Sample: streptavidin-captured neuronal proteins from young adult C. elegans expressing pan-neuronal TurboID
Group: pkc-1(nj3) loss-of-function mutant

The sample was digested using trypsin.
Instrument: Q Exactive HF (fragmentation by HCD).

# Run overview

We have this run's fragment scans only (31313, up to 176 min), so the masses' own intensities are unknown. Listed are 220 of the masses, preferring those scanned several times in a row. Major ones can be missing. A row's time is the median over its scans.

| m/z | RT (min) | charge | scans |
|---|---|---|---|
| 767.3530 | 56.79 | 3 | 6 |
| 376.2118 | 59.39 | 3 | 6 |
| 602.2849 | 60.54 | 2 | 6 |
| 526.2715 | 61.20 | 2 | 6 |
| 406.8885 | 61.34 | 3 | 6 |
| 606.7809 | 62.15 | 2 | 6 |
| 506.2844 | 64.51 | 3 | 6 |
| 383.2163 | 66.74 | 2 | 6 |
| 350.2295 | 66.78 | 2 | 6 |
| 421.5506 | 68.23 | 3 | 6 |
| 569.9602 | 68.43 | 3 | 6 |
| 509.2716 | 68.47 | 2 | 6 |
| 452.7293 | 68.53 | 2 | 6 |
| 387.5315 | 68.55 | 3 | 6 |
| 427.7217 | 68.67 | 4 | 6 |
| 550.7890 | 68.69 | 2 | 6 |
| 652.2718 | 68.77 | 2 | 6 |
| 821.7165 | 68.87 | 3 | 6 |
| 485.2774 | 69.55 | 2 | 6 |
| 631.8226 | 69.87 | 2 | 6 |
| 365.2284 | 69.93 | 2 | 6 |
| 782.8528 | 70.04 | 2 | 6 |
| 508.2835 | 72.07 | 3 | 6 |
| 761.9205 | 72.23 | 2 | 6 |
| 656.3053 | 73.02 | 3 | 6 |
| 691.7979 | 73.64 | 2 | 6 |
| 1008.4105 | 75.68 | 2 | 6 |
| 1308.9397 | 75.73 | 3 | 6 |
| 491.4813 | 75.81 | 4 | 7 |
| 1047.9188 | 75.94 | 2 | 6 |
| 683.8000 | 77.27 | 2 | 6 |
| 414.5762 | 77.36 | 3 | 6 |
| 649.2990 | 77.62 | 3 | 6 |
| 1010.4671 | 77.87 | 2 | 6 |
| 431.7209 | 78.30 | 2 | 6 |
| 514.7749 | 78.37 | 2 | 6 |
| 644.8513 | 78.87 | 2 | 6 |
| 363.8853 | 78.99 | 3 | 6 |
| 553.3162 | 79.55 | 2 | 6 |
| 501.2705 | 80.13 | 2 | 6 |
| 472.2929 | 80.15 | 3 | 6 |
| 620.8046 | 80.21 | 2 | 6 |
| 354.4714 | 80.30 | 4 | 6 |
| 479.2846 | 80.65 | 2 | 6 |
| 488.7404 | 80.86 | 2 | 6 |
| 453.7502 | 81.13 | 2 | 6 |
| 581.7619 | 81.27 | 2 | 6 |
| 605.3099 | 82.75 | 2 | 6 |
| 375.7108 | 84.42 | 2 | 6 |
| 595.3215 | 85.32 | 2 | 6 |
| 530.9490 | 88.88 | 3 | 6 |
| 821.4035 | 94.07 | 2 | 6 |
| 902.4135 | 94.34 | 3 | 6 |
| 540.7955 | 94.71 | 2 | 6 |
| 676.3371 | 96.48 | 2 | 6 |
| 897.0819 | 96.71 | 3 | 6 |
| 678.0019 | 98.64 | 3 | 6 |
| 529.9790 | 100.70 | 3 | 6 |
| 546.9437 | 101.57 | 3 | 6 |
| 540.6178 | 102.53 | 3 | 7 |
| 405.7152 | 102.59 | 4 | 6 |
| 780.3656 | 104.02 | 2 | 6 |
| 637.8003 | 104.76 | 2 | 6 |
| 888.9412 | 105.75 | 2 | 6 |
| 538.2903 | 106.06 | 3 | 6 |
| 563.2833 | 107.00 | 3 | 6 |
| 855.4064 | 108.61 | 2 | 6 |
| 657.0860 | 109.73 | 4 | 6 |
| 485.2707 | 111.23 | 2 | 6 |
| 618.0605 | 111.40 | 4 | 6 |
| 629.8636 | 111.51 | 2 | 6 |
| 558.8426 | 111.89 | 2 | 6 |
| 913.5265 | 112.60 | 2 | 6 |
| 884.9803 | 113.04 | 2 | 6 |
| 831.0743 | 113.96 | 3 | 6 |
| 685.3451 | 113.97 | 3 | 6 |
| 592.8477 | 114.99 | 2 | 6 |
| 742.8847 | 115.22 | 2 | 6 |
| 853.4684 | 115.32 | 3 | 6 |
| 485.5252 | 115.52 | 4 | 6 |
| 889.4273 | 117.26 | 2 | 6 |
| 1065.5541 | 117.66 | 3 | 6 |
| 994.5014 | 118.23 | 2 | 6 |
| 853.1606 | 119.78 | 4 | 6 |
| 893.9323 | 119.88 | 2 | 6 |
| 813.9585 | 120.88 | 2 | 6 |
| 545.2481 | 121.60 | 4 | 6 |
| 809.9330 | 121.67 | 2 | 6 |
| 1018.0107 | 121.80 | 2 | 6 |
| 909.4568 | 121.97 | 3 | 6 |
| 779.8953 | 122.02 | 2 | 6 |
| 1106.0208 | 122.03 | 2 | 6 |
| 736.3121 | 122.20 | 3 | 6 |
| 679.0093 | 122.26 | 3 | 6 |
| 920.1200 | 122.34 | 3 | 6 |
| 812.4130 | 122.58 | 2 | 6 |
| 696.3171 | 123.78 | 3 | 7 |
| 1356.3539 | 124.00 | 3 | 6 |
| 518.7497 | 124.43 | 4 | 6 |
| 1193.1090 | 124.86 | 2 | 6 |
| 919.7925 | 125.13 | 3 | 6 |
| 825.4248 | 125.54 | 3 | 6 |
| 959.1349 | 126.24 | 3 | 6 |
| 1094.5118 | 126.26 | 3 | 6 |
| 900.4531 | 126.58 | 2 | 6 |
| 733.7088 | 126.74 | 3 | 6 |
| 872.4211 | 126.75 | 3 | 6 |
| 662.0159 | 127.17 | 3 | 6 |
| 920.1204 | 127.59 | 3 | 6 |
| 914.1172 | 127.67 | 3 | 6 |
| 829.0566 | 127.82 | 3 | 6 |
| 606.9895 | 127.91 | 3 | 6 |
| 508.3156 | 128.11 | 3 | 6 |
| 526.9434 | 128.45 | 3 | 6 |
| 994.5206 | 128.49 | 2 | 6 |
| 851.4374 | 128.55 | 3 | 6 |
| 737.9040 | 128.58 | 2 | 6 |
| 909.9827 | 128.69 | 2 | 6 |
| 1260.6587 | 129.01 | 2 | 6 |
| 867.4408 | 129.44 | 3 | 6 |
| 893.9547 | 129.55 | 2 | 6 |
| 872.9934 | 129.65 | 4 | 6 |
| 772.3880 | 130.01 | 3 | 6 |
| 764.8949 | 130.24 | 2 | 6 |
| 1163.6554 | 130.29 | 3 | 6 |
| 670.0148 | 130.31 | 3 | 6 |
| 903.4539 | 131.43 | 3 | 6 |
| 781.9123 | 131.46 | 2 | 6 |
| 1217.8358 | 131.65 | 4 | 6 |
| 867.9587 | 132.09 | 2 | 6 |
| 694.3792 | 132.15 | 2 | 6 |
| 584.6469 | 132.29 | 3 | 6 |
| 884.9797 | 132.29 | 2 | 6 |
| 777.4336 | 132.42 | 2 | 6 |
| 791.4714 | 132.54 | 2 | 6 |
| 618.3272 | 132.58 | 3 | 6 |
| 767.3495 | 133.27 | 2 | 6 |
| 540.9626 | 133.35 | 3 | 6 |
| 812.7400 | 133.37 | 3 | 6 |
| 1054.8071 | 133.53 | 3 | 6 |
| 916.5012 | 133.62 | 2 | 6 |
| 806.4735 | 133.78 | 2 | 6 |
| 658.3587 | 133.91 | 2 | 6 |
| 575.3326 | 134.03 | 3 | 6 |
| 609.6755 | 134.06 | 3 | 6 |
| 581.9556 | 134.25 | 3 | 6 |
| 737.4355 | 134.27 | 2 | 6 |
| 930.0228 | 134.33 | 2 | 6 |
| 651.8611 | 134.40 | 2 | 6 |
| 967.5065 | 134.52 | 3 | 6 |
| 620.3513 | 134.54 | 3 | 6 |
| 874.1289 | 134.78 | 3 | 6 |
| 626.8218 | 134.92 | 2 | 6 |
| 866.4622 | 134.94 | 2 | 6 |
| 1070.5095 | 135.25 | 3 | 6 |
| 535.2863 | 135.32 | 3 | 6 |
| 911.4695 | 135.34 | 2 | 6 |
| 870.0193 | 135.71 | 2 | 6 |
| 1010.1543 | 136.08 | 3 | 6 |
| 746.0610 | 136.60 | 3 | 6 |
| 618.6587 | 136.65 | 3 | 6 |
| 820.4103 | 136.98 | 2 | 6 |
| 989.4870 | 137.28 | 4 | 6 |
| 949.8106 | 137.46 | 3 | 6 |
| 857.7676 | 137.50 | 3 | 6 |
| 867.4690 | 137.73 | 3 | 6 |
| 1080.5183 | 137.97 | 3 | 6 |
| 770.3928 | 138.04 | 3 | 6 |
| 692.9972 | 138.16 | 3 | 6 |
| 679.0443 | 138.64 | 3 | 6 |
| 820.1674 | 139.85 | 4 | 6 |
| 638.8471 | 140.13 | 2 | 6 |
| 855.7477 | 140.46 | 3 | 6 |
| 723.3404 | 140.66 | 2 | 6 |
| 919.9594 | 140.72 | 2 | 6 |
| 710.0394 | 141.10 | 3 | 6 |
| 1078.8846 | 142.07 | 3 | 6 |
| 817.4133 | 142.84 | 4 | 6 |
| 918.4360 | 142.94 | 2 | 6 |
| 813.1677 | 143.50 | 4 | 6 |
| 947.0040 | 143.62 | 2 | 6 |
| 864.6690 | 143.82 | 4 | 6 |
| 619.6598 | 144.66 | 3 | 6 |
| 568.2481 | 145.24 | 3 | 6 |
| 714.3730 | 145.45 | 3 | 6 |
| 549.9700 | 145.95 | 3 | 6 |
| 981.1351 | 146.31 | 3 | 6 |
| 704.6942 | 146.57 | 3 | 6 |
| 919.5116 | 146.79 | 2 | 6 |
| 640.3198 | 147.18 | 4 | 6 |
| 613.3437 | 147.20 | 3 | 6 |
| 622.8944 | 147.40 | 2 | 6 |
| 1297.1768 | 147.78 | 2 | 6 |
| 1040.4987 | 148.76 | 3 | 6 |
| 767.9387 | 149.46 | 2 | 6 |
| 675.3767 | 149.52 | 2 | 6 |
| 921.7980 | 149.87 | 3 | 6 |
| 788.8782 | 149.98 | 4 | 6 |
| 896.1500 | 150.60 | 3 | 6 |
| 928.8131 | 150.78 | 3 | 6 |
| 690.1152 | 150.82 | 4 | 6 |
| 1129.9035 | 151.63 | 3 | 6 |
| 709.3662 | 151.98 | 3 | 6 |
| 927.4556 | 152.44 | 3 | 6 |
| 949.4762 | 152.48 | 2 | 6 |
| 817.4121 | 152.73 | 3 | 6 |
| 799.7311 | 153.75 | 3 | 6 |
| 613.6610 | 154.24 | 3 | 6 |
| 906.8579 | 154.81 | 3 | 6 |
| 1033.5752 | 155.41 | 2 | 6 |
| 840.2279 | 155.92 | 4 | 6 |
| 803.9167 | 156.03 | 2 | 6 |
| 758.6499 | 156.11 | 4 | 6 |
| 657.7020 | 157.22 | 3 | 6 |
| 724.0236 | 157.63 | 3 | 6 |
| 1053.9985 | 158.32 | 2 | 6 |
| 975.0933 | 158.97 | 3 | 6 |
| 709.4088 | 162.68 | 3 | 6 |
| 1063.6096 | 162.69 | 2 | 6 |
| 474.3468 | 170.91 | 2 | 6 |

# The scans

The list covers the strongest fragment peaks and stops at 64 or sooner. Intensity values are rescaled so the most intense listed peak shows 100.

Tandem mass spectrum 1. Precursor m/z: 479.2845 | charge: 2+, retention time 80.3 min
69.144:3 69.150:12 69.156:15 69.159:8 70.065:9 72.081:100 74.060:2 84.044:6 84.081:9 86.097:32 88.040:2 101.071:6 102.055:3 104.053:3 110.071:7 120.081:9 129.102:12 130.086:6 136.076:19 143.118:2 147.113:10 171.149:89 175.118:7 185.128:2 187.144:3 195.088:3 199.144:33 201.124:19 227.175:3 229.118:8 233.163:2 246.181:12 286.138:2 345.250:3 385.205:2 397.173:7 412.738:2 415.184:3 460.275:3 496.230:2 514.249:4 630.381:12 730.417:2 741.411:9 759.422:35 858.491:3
Explained peaks: y1 +K at 147.113, y2 +V at 246.181, y3 +V at 345.250, y4 +D at 460.275, y6 +GL at 630.381, y7 +E at 759.422, y8 +V at 858.491, b2 +VV at 199.144, b4 +EG at 385.205, y1-H2O at 129.102, y1-NH3 at 130.086, y7-H2O at 741.411, a2 at 171.149, internal VE-CO at 201.124, internal VE at 229.118, internal VEG at 286.138, internal EGLD at 415.184, imm. V at 72.081, imm. E-H2O at 84.044, imm. K-NH3 at 84.081, imm. L/I at 86.097, imm. D at 88.040, imm. E at 102.055
Match: VVEGLDVVK, secure
Protein: Peptidyl-prolyl cis-trans isomerase 3 (cyn-3, P52011)

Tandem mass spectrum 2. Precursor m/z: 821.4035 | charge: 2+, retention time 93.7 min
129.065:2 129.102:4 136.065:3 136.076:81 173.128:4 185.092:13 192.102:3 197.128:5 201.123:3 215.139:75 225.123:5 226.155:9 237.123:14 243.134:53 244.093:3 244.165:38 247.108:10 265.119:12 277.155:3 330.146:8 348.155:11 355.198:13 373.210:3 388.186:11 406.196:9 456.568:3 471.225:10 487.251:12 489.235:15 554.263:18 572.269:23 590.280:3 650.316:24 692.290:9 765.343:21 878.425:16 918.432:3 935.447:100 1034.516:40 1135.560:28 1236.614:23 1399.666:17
Explained peaks: y2 +PK at 244.165, y3 +E at 373.210, y4 +N at 487.251, y5 +Y at 650.316, y6 +D at 765.343, y7 +I at 878.425, y8 +G at 935.447, y9 +V at 1034.516, y10 +T at 1135.560, y11 +T at 1236.614, y12 +Y at 1399.666, b2 +EI at 243.134, b3 +Y at 406.196, y1-H2O at 129.102, y2-H2O at 226.155, y3-H2O at 355.198, y8-NH3 at 918.432, b2-H2O at 225.123, b3-H2O at 388.186, b4-H2O at 489.235, b5-H2O at 590.280, a2 at 215.139, internal TV-CO at 173.128, internal TV at 201.123, internal YT-CO at 237.123, internal NE at 244.093, internal YT-H2O at 247.108, internal YT at 265.119, internal IY at 277.155, imm. Y at 136.076
Match: EIYTTVGIDYNEPK, secure
Protein: Propionyl-CoA carboxylase alpha chain, mitochondrial (pcca-1, Q19842)

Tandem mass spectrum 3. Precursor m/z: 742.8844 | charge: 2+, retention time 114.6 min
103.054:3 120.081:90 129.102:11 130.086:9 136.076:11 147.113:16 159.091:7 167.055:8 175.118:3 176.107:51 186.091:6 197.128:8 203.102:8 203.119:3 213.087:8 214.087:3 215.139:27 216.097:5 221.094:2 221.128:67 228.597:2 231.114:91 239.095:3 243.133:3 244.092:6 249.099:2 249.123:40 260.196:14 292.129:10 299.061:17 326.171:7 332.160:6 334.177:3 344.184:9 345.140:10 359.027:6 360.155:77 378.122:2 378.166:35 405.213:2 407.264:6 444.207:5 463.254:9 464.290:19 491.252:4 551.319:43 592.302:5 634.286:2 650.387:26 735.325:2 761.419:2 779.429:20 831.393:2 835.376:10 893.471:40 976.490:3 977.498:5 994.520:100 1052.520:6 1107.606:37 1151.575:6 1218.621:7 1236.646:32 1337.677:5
Explained peaks: y1 +K at 147.113, y2 +I at 260.196, y3 +F at 407.264, y4 +G at 464.290, y5 +S at 551.319, y6 +V at 650.387, y7 +E at 779.429, y8 +N at 893.471, y9 +T at 994.520, y10 +I at 1107.606, y11 +E at 1236.646, b2 +FT at 249.123, b3 +E at 378.166, b4 +I at 491.252, b5 +T at 592.302, b7 +NE at 835.376, y1-H2O at 129.102, y1-NH3 at 130.086, y7-H2O at 761.419, y9-NH3 at 977.498, b2-H2O at 231.114, b3-H2O at 360.155, a2 at 221.128, a4 at 463.254, internal IT-H2O at 197.128, internal IT at 215.139, internal TN at 216.097, internal EI at 243.133, internal NE at 244.092, internal SGF at 292.129, internal TEI-H2O at 326.171, internal TEI at 344.184, internal TNE at 345.140, internal SGFI at 405.213, internal TNEV at 444.207, imm. F at 120.081
Match: FTEITNEVSGFIK, secure
Protein: Elongation factor 1-alpha (eef-1A.1, P53013)

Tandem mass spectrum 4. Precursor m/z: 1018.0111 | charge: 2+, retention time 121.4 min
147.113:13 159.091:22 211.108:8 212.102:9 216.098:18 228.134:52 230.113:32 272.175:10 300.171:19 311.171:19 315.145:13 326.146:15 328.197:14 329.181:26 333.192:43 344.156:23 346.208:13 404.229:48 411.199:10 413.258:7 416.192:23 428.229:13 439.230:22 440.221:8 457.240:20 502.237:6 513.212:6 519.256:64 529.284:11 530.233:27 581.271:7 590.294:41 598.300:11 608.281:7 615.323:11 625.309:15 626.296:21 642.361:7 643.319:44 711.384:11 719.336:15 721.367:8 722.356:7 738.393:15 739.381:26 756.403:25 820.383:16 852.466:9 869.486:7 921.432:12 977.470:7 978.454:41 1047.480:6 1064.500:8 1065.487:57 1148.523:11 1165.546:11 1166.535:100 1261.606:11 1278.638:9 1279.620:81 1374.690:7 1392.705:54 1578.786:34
Explained peaks: y1 +K at 147.113, y2 +W at 333.192, y3 +A at 404.229, y4 +N[+0.9840] at 519.256, y5 +A at 590.294, y6 +E at 719.336, y7 +T at 820.383, y8 +T at 921.432, y9 +G at 978.454, y10 +S at 1065.487, y11 +T at 1166.535, y12 +L at 1279.620, y13 +L at 1392.705, y14 +W at 1578.786, b2 +IN at 228.134, b3 +T at 329.181, b4 +Q at 457.240, b5 +W at 643.319, b6 +L at 756.403, b7 +L at 869.486, y10-H2O at 1047.480, y11-H2O at 1148.523, y12-H2O at 1261.606, y13-H2O at 1374.690, b2-NH3 at 211.108, b3-H2O at 311.171, b4-H2O at 439.230, b5-H2O at 625.309, b5-NH3 at 626.296, b6-H2O at 738.393, b6-NH3 at 739.381, b7-NH3 at 852.466, a5 at 615.323, internal TQ-H2O at 212.102, internal NT at 216.098, internal TQ at 230.113, internal WL-CO at 272.175, internal WL at 300.171, internal QW at 315.145, internal NTQ-H2O at 326.146, internal NTQ at 344.156, internal WLL at 413.258, internal TQW at 416.192, internal QWL at 428.229, internal NTQW at 530.233, imm. W at 159.091
Match: INTQWLLTSGTTEAN[+0.9840]AWK, secure
Protein: Streptavidin (P22629, Streptomyces avidinii), a common contaminant

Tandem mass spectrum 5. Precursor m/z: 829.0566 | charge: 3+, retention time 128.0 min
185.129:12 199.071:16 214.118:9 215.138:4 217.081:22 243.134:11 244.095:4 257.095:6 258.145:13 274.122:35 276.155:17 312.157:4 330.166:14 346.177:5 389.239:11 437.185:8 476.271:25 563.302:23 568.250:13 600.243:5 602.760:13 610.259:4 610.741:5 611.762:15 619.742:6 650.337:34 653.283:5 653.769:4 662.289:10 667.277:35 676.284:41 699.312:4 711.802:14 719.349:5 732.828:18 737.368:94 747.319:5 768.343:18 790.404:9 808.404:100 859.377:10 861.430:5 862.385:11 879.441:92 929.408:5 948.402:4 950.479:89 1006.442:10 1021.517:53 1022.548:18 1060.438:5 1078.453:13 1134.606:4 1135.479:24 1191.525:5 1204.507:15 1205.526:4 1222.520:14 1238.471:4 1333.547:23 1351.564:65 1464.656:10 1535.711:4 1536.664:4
Explained peaks: y2 +EK at 276.155, y3 +L at 389.239, y4 +S at 476.271, y5 +S at 563.302, y6 +S at 650.337, y7 +S at 737.368, y8 +A at 808.404, y9 +A at 879.441, y10 +A at 950.479, y11 +A at 1021.517, y12 +L at 1134.606, b2 +LC[+57.0215] at 274.122, b3 +Y at 437.185, b7 at 859.377, b8 +F at 1006.442, b9 +E at 1135.479, b9^2 at 568.250, b10 +S at 1222.520, b10^2 at 611.762, b11 +E at 1351.564, b11^2 at 676.284, b12 +L at 1464.656, b12^2 at 732.828, b13^2 +A at 768.343, y2-H2O at 258.145, y7-H2O at 719.349, y8-H2O at 790.404, y9-H2O at 861.430, b10-H2O at 1204.507, b10-H2O^2 at 602.760, b11-H2O at 1333.547, b11-H2O^2 at 667.277, internal LA at 185.129, internal ES-H2O at 199.071, internal AAA at 214.118, internal EL-CO at 215.138, internal ES at 217.081, internal EL at 243.134, internal SEL-H2O at 312.157, internal SEL at 330.166
Match: LC[+57.0215]YVAHDFESELAAAASSSSLEK, secure
Protein: Actin (act-5, O45815)

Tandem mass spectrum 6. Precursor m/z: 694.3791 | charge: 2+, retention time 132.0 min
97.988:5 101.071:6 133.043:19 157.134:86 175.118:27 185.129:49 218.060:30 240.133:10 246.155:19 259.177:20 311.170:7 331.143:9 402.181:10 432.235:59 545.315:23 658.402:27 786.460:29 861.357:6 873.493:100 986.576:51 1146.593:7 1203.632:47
Explained peaks: y1 +R at 175.118, y2 +A at 246.155, y3 +W at 432.235, y4 +I at 545.315, y5 +L at 658.402, y6 +Q at 786.460, y7 +S at 873.493, y8 +L at 986.576, y9 +C[+57.0215] at 1146.593, y10 +G at 1203.632, b2 +AL at 185.129, b4 +GC[+57.0215] at 402.181, a2 at 157.134, internal GC[+57.0215] at 218.060, internal LGC[+57.0215] at 331.143, imm. Q at 101.071, imm. C(cam) at 133.043
Match: ALGC[+57.0215]LSQLIWAR, secure
Protein: Probable citrate synthase, mitochondrial (cts-1, P34575)

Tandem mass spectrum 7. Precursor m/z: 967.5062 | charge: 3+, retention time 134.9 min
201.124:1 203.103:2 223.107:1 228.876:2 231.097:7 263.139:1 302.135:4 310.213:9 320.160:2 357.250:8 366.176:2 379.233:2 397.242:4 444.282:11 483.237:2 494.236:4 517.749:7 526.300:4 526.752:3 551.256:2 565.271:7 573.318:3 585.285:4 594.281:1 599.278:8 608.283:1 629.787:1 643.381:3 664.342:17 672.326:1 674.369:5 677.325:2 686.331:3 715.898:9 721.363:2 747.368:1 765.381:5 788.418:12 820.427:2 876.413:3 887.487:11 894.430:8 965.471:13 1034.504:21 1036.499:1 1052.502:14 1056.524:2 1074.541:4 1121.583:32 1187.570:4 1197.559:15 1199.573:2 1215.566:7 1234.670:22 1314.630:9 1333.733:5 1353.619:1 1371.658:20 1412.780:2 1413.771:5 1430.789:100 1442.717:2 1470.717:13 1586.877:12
Explained peaks: y3 +PLK at 357.250, y4 +S at 444.282, y5 +E at 573.318, y6 +T at 674.369, y7 +N at 788.418, y8 +V at 887.487, y10 +SF at 1121.583, y11 +I at 1234.670, y12 +V at 1333.733, y13 +P at 1430.789, y13^2 at 715.898, y15 +GV at 1586.877, b3 +IDH at 366.176, b4 +Q at 494.236, b5 +A at 565.271, b6 +V at 664.342, b7 +T at 765.381, b8 +E at 894.430, b9 +A at 965.471, b9^2 at 483.237, b10 +S at 1052.502, b10^2 at 526.752, b11 +Y at 1215.566, b11^2 at 608.283, b12 +V at 1314.630, b13 +G at 1371.658, b13^2 at 686.331, b14 +V at 1470.717, y13-H2O at 1412.780, y13-NH3 at 1413.771, b7-H2O at 747.368, b8-H2O at 876.413, b10-H2O^2 at 517.749, b11-H2O at 1197.559, b11-H2O^2 at 599.278, b13-H2O^2 at 677.325, a2 at 201.124, a11 at 1187.570, internal TE-CO at 203.103, internal TE at 231.097, internal YV at 263.139, internal TEA at 302.135, internal PVI at 310.213, internal YVG at 320.160, internal PVIS at 397.242, internal PVISFV at 643.381
Match: IDHQAVTEASYVGVPVISFVNTESPLK, secure
Protein: Small ribosomal subunit protein uS2 (rps-0, P46769)

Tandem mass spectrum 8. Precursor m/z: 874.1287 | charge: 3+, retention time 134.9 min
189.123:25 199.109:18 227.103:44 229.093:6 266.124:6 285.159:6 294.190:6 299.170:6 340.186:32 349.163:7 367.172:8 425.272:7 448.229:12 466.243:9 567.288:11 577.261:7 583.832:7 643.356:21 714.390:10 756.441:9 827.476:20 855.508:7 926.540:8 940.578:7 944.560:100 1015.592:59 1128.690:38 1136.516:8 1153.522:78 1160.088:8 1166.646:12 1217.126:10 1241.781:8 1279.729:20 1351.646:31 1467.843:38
Explained peaks: y2 +VA at 189.123, y8 at 944.560, y9 +A at 1015.592, y13 at 1467.843, b3 +GAH at 266.124, b4 +T at 367.172, b5 +V at 466.243, b6 +T at 567.288, b11 at 1153.522, b11^2 at 577.261, b21^2 at 1160.088, y8-H2O at 926.540, b4-H2O at 349.163, b5-H2O at 448.229, internal EP-CO at 199.109, internal EP at 227.103, internal NN at 229.093, internal PEL at 340.186, internal PLRFE at 643.356, internal PLRFEI at 756.441
Match: GAHTVTTQNNEPELLAPLRFEIVA, probable
Protein: Large ribosomal subunit protein eL21 (rpl-21, P34334)

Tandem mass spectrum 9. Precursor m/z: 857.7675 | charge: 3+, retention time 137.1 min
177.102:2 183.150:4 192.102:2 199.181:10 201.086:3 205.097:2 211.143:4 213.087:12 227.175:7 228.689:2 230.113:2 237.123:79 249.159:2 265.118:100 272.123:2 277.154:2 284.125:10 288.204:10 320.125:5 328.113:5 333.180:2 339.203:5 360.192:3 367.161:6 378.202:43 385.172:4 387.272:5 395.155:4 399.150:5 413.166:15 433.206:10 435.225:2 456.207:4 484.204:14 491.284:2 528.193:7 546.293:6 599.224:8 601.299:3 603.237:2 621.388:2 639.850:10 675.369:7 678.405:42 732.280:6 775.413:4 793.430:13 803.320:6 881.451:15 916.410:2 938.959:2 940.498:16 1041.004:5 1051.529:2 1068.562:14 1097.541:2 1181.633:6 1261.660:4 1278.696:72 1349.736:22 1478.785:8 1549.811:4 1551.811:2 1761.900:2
Explained peaks: y2 +IR at 288.204, y3 +V at 387.272, y5 +PH at 621.388, y6 +G at 678.405, y7 +D at 793.430, y8 +F at 940.498, y9 +Q at 1068.562, y10 +L at 1181.633, y11 +P at 1278.696, y11^2 at 639.850, y12 +A at 1349.736, y12^2 at 675.369, y13 +E at 1478.785, y14 +A at 1549.811, y14^2 at 775.413, y16 +PD at 1761.900, y16^2 at 881.451, y17^2 +D at 938.959, y19^2 +GF at 1041.004, y20^2 +L at 1097.541, b2 +TY at 265.118, b3 +L at 378.202, b4 +L at 491.284, y9-NH3 at 1051.529, y11-NH3 at 1261.660, b3-H2O at 360.192, a2 at 237.123, internal GF-CO at 177.102, internal PL-CO at 183.150, internal LL-CO at 199.181, internal AE at 201.086, internal GF at 205.097, internal PL at 211.143, internal DP at 213.087, internal LL at 227.175, internal YL-CO at 249.159, internal AEA at 272.123, internal YL at 277.154, internal PDA at 284.125, internal GFD at 320.125, internal DPD at 328.113, internal PLQ at 339.203, internal DPDA at 399.150, internal PDAE at 413.166, internal LGFD at 433.206, internal PDAEA at 484.204, internal PLQFD at 601.299
Match: TYLLGFDPDAEAPLQFDGPHVIR, secure
Protein: Nucleosome assembly protein 1-like 1 (nap-1, Q19007)

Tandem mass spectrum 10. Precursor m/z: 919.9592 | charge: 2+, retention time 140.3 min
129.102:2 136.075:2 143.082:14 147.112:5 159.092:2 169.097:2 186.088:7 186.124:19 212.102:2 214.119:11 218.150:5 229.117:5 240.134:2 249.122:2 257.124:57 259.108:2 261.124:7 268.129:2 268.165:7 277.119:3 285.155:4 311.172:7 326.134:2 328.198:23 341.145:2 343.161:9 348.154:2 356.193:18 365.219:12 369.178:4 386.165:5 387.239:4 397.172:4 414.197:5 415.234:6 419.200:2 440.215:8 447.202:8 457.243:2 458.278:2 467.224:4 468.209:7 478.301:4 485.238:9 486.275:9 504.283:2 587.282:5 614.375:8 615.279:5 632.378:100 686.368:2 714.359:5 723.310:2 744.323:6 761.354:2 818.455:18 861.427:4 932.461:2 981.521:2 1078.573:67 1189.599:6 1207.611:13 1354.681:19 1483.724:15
Explained peaks: y1 +K at 147.112, y2 +A at 218.150, y3 +F at 365.219, y4 +L at 478.301, y6 +PG at 632.378, y7 +W at 818.455, y8 +Y at 981.521, y9 +P at 1078.573, y10 +E at 1207.611, y11 +F at 1354.681, y12 +E at 1483.724, b2 +AA at 143.082, b3 +N at 257.124, b4 +V at 356.193, b5 +E at 485.238, b7 +FE at 761.354, y1-H2O at 129.102, y10-H2O at 1189.599, b5-H2O at 467.224, b5-NH3 at 468.209, b6-NH3 at 615.279, b7-NH3 at 744.323, a4 at 328.198, a5 at 457.243, internal AN at 186.088, internal NV-CO at 186.124, internal NV at 214.119, internal VE at 229.117, internal EF-CO at 249.122, internal EF-H2O at 259.108, internal PY at 261.124, internal PGL at 268.165, internal EF at 277.119, internal ANV at 285.155, internal NVE at 343.161, internal ANVE at 414.197, internal PGLF at 415.234, internal PYW at 447.202, internal PYWPGL at 714.359, imm. Y at 136.075, imm. W at 159.092
Match: AANVEFEPYWPGLFAK, secure
Protein: Large ribosomal subunit protein P1 (rplp-1, P91913)

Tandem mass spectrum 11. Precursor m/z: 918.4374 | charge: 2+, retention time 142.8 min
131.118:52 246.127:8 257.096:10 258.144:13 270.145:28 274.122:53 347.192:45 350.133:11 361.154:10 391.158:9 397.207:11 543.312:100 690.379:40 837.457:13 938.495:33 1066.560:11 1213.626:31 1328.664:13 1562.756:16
Explained peaks: y3 +AEK at 347.192, y5 +PV at 543.312, y6 +F at 690.379, y7 +F at 837.457, y8 +T at 938.495, y9 +Q at 1066.560, y10 +F at 1213.626, y11 +D at 1328.664, y13 +SF at 1562.756, b2 +LC[+57.0215] at 274.122, b3 +S at 361.154, y2-H2O at 258.144, a2 at 246.127, internal SFD at 350.133, internal PVAE at 397.207
Match: LC[+57.0215]SFDFQTFFPVAEK, secure
Protein: Carbonic anhydrase (cah-6, O02637)

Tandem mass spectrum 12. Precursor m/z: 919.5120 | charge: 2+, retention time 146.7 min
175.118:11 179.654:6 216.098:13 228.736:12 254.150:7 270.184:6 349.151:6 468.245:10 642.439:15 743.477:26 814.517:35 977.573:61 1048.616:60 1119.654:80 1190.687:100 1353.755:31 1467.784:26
Explained peaks: y1 +R at 175.118, y6 at 642.439, y7 +T at 743.477, y8 +A at 814.517, y9 +Y at 977.573, y10 +A at 1048.616, y11 +A at 1119.654, y12 +A at 1190.687, y13 +Y at 1353.755, y14 +N at 1467.784, b3 +VGL at 270.184, b5-NH3 at 468.245, internal TN at 216.098, internal NYA at 349.151
Match: VGLTNYAAAYATGLLLAR, secure
Protein: Large ribosomal subunit protein uL18 (rpl-5, P49405)

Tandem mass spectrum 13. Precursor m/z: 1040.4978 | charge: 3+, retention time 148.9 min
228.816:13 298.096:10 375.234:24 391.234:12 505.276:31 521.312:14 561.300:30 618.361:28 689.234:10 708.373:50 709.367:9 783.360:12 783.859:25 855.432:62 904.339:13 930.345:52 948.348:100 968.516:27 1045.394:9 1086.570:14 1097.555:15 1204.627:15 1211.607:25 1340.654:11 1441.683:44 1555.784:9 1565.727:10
Explained peaks: y3 +TVR at 375.234, y5 +AD at 561.300, y6 +F at 708.373, y7 +F at 855.432, y8 +L at 968.516, y9 +E at 1097.555, y10 +N at 1211.607, y11 +E at 1340.654, y12 +T at 1441.683, y19^2 at 1086.570, b2 +HC[+57.0215] at 298.096, b5 +EDF at 689.234, b8 +TGT at 948.348, b9 +P at 1045.394, b14 at 1565.727, b14^2 at 783.360, b8-H2O at 930.345, internal PPPV at 391.234, internal PPPVN at 505.276, internal PPPVNL at 618.361
Match: HC[+57.0215]EDFTGTPPPVNLLTENELFFADTVR, secure
Protein: Short/branched chain specific acyl-CoA dehydrogenase, mitochondrial (acdh-1, H2KZG6)

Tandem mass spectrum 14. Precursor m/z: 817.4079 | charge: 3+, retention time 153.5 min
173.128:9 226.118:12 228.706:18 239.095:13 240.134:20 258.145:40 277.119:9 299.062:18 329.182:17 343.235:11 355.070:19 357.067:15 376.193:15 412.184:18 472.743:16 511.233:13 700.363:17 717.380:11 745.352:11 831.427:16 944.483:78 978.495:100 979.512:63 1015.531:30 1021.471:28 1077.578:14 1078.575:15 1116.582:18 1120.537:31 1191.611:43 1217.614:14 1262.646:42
Explained peaks: y6 at 700.363, y8 +PF at 944.483, y8^2 at 472.743, y9 +A at 1015.531, y10 +T at 1116.582, y11 +T at 1217.614, b2 +PQ at 226.118, b4 +GE at 412.184, b7 +VSF at 745.352, b9 +FE at 1021.471, b10 +V at 1120.537
Match: PQGEVSFFEVLTTAPFSHELSK, probable
Protein: Long chain fatty acid elongase 6 (elo-6, Q20303)

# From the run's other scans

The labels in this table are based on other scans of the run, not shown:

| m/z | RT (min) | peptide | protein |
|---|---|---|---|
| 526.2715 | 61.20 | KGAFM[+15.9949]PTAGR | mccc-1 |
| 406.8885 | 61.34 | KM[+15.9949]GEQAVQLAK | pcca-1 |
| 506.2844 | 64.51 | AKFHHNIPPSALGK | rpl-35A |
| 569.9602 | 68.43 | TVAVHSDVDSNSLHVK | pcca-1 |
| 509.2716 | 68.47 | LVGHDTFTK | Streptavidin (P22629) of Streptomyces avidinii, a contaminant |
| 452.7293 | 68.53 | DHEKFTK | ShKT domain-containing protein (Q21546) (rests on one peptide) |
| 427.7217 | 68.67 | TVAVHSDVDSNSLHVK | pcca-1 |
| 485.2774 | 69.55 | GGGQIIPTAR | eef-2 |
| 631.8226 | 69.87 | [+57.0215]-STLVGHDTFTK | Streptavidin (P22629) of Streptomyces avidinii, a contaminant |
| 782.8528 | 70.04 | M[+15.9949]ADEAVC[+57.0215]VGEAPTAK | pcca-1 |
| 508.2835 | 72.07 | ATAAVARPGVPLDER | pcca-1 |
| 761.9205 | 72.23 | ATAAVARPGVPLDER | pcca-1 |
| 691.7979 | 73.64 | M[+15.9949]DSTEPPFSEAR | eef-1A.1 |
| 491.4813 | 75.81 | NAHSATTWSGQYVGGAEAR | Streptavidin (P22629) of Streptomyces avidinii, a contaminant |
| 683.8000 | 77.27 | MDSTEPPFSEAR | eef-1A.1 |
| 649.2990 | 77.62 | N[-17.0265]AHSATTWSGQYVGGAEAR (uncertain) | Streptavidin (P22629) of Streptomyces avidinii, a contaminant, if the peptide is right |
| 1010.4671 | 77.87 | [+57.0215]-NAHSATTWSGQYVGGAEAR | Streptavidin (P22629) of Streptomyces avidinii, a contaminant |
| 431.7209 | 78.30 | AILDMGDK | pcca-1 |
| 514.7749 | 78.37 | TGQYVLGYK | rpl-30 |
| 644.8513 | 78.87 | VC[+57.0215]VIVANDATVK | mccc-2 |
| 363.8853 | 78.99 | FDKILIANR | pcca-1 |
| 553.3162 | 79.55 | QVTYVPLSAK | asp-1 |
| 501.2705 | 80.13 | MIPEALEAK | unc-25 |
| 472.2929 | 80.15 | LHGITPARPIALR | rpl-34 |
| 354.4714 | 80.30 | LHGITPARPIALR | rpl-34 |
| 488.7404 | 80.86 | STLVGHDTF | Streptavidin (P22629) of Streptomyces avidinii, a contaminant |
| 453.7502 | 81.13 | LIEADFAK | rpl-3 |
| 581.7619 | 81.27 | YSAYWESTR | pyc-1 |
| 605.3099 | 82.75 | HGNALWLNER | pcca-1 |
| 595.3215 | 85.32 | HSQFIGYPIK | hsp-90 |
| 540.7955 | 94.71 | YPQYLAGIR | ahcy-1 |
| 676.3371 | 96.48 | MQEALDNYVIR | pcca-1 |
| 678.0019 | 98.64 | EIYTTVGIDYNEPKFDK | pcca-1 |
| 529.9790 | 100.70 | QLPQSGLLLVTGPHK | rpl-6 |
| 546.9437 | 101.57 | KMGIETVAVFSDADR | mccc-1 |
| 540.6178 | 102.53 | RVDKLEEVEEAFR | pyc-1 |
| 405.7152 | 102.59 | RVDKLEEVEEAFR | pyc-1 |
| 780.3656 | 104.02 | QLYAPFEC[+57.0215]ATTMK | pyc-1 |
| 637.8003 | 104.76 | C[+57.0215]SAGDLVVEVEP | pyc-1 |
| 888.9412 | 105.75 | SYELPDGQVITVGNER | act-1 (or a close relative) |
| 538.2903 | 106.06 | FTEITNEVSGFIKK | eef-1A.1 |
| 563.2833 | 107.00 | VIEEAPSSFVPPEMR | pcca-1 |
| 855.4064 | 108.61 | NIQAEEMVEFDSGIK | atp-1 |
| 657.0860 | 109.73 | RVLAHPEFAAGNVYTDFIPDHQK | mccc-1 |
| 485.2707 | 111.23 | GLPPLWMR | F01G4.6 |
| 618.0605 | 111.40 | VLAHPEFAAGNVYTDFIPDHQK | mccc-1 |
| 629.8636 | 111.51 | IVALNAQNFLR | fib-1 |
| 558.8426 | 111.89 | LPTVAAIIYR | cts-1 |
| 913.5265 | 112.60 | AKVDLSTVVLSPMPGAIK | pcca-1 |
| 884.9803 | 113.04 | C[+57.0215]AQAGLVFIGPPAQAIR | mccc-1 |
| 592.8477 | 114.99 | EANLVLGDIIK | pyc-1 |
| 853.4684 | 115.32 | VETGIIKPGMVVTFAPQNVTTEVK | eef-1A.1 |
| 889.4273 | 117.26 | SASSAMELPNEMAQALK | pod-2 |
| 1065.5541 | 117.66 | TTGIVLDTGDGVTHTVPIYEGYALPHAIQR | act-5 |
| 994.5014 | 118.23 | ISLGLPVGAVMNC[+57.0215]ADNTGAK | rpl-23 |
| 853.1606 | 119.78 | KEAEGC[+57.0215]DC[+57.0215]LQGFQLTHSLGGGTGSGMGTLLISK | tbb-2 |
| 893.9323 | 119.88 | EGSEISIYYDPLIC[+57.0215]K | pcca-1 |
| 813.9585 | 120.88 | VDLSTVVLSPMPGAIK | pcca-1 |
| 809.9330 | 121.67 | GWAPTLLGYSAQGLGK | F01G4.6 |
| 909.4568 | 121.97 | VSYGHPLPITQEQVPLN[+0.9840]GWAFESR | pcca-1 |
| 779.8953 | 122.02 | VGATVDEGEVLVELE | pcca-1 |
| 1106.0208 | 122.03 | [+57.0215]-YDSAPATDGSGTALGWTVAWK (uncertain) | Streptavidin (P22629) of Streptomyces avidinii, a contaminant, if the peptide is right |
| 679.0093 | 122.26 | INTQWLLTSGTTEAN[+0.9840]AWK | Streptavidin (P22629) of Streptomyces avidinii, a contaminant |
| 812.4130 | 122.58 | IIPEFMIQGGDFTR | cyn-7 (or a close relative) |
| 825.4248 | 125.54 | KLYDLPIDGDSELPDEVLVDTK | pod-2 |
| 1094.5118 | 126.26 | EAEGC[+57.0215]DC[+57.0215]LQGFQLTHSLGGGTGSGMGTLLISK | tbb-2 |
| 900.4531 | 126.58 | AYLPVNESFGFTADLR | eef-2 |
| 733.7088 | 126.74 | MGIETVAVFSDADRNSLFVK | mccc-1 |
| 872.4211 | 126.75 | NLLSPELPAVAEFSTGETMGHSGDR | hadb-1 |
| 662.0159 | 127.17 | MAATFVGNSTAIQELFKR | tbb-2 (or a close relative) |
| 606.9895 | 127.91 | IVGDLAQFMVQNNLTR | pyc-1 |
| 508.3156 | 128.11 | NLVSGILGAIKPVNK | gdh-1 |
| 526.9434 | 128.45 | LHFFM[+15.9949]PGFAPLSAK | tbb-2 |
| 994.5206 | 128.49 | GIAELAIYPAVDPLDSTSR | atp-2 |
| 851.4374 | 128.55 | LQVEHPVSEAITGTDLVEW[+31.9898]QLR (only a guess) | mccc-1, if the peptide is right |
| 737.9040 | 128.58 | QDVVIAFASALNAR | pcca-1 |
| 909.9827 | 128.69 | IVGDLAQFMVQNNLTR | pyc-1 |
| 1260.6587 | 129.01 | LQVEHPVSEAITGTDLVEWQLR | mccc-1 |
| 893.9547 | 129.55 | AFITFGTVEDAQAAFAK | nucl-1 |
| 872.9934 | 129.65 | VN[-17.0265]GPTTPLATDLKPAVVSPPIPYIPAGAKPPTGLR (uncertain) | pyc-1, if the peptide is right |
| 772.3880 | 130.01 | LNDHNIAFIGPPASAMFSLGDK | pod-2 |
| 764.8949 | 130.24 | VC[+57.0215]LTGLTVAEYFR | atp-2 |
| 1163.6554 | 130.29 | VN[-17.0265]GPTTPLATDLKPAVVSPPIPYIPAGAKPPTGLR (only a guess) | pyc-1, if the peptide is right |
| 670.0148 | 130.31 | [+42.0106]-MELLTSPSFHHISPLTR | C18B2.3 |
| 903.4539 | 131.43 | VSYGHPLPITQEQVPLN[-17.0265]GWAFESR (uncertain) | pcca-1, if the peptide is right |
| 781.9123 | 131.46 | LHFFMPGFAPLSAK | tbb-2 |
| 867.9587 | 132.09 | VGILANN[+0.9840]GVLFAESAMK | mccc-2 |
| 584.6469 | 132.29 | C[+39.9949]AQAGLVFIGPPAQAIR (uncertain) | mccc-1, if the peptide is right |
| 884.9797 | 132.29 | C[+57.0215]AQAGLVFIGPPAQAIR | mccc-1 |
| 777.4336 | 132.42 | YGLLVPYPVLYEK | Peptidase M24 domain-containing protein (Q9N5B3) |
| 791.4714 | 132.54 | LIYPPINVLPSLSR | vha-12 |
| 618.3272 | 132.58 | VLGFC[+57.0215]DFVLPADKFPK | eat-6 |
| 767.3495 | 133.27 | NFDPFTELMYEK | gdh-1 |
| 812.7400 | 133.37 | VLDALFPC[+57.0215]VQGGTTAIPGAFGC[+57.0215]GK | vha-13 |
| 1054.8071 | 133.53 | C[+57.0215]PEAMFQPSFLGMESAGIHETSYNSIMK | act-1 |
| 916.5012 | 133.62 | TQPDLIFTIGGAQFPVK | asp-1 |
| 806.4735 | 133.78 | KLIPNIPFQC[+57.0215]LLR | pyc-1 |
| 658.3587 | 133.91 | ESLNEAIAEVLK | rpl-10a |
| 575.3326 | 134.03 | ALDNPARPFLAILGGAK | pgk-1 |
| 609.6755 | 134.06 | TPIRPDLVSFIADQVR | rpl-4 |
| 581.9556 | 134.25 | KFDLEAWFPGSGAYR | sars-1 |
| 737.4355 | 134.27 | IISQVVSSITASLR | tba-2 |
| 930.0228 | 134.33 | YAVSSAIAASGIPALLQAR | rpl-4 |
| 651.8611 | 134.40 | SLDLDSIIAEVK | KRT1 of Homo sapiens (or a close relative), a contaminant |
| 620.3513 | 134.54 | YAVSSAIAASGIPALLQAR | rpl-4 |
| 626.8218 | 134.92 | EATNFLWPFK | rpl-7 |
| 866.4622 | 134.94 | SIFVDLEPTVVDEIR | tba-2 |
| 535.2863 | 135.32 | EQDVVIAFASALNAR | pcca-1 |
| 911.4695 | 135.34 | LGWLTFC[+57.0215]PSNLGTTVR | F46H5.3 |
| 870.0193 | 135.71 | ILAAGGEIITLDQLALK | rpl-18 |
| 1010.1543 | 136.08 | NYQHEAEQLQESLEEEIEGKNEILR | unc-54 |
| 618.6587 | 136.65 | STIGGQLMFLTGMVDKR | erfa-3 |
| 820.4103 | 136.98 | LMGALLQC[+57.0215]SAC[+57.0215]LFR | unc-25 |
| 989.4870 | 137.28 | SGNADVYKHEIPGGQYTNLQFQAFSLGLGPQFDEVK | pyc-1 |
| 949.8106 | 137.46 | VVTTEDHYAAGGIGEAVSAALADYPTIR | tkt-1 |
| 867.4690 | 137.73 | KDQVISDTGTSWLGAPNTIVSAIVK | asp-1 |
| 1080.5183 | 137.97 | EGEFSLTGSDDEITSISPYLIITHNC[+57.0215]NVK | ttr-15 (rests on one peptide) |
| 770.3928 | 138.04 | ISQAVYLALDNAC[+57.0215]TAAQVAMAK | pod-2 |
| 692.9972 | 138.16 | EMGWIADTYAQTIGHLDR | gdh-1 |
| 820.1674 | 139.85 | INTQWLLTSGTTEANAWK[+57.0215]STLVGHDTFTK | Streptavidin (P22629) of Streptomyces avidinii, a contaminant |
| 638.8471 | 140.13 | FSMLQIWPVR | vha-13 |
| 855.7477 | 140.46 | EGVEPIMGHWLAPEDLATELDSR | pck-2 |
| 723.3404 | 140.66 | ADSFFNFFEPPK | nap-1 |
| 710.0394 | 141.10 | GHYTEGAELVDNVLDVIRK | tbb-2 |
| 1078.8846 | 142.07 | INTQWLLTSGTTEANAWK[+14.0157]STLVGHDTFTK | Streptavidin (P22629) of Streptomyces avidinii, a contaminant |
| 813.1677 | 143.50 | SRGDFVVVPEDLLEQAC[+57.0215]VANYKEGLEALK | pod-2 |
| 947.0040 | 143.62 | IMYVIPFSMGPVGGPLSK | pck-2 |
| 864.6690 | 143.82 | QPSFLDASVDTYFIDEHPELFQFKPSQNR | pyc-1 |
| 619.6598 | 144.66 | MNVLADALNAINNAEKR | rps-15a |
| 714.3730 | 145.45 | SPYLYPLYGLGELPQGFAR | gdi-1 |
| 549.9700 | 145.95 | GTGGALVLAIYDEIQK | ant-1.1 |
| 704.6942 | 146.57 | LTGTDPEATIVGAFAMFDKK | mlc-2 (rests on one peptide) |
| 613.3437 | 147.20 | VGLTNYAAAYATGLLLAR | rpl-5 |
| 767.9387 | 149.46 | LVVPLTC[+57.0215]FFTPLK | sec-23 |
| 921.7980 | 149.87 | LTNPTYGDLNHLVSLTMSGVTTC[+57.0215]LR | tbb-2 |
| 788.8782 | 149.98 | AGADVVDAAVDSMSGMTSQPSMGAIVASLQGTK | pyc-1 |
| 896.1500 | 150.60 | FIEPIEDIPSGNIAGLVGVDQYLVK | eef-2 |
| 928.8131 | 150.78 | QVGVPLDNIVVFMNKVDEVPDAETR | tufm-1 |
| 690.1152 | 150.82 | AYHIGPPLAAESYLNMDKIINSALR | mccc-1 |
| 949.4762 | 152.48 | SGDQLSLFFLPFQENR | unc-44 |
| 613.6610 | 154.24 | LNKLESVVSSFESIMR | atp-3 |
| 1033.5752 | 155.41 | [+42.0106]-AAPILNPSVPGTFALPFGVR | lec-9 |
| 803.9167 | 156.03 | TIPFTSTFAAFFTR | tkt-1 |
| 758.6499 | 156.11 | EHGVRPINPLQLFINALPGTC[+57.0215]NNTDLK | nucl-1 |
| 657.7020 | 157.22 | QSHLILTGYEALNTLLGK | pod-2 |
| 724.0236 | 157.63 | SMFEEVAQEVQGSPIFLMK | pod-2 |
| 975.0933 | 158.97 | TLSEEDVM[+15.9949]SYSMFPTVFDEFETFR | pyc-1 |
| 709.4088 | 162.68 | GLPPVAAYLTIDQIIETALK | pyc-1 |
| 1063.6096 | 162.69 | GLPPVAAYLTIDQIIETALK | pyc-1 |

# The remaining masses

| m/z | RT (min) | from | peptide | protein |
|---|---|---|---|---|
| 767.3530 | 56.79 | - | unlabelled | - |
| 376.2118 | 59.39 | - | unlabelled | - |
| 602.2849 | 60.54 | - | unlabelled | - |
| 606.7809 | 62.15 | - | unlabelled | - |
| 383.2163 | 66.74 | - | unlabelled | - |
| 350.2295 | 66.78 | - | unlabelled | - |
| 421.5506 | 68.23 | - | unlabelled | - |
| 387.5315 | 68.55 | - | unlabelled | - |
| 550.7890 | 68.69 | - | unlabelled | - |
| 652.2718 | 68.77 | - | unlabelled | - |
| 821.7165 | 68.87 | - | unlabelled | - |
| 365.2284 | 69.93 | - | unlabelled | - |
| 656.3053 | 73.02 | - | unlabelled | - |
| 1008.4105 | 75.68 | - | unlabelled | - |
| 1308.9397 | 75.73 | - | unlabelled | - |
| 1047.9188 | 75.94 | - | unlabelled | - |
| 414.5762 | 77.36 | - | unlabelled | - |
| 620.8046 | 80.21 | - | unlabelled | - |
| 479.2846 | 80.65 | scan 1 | VVEGLDVVK | cyn-3 |
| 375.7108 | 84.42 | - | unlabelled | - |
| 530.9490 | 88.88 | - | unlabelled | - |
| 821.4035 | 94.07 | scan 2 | EIYTTVGIDYNEPK | pcca-1 |
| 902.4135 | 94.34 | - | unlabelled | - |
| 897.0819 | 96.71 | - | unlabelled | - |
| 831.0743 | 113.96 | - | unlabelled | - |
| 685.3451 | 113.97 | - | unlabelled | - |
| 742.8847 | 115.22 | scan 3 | FTEITNEVSGFIK | eef-1A.1 |
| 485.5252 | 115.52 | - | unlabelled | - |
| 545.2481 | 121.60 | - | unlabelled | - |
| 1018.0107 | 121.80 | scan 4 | INTQWLLTSGTTEAN[+0.9840]AWK | Streptavidin (P22629) of Streptomyces avidinii, a contaminant |
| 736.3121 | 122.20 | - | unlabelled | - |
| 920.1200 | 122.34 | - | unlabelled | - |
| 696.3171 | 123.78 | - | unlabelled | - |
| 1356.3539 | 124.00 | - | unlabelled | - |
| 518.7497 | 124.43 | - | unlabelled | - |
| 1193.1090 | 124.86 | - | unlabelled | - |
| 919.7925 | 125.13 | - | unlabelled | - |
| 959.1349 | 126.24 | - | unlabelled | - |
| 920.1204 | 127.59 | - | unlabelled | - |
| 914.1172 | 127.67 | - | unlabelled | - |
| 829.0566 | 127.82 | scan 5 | LC[+57.0215]YVAHDFESELAAAASSSSLEK | act-5 |
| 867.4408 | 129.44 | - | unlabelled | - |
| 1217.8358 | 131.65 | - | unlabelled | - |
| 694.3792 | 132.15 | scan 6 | ALGC[+57.0215]LSQLIWAR | cts-1 |
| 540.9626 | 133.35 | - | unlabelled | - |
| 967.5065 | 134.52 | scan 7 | IDHQAVTEASYVGVPVISFVNTESPLK | rps-0 |
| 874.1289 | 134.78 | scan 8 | GAHTVTTQNNEPELLAPLRFEIVA | rpl-21 |
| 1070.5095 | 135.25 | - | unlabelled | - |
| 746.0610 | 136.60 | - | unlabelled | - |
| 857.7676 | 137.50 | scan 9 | TYLLGFDPDAEAPLQFDGPHVIR | nap-1 |
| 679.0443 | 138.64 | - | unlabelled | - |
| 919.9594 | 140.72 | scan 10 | AANVEFEPYWPGLFAK | rplp-1 |
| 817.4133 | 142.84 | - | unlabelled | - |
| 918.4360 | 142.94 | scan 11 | LC[+57.0215]SFDFQTFFPVAEK | cah-6 |
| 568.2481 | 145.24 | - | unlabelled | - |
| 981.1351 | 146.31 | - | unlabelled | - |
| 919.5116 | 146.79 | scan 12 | VGLTNYAAAYATGLLLAR | rpl-5 |
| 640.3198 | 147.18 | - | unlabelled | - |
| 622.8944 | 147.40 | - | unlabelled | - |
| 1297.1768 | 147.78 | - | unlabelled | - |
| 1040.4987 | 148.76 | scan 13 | HC[+57.0215]EDFTGTPPPVNLLTENELFFADTVR | acdh-1 |
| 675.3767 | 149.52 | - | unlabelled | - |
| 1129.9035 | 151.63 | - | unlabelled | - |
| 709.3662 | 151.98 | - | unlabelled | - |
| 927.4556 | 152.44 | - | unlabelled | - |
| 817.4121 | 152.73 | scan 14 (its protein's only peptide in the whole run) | PQGEVSFFEVLTTAPFSHELSK | elo-6 (rests on one peptide) |
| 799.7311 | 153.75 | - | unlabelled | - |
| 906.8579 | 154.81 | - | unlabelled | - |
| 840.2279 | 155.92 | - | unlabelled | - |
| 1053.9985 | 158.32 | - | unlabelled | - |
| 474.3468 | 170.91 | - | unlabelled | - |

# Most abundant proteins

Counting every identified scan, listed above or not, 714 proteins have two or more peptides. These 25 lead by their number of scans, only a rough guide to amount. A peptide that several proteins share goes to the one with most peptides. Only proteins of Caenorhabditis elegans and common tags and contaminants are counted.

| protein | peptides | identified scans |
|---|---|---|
| Streptavidin (P22629, Streptomyces avidinii), a common contaminant | 44 | 1359 |
| Propionyl-CoA carboxylase alpha chain, mitochondrial (pcca-1, Q19842) | 81 | 941 |
| Pyruvate carboxylase 1 (pyc-1, O17732) | 89 | 776 |
| Methylcrotonoyl-CoA carboxylase subunit alpha, mitochondrial (mccc-1, O45430) | 51 | 611 |
| Acetyl-CoA carboxylase (pod-2, H2L0M0) | 84 | 249 |
| Tubulin beta-2 chain (tbb-2, P52275) | 35 | 192 |
| Elongation factor 1-alpha (eef-1A.1, P53013) | 21 | 163 |
| Myosin-4 (unc-54, P02566) | 65 | 119 |
| Tubulin alpha-2 chain (tba-2, P34690) | 29 | 110 |
| Elongation factor 2 (eef-2, P29691) | 38 | 97 |
| Heat shock protein hsp-1 (hsp-1, P09446) | 28 | 87 |
| Probable methylcrotonoyl-CoA carboxylase beta chain, mitochondrial (mccc-2, P34385) | 27 | 85 |
| ADP/ATP translocase (ant-1.1, O45865) | 20 | 76 |
| Actin-1 (act-1, P0DM41) | 21 | 73 |
| Large ribosomal subunit protein uL4 (rpl-4, O02056) | 17 | 73 |
| ATP synthase subunit alpha, mitochondrial (atp-1, Q9XXK1) | 28 | 71 |
| Heat shock protein 90 (hsp-90, Q18688) | 33 | 70 |
| ATP synthase subunit beta, mitochondrial (atp-2, P46561) | 20 | 58 |
| Glutamate dehydrogenase (gdh-1, Q23621) | 22 | 57 |
| Small ribosomal subunit protein eS4 (rps-4, Q9N3X2) | 18 | 49 |
| Large ribosomal subunit protein uL2 (rpl-8, Q9XVF7) | 15 | 49 |
| Aspartic protease 1 (asp-1, G5EEI4) | 12 | 49 |
| Adenosylhomocysteinase (ahcy-1, P27604) | 20 | 48 |
| Glutamate decarboxylase 1 (unc-25, G5EDB7) | 19 | 47 |
| Phosphate carrier protein, mitochondrial (F01G4.6, P40614) | 17 | 47 |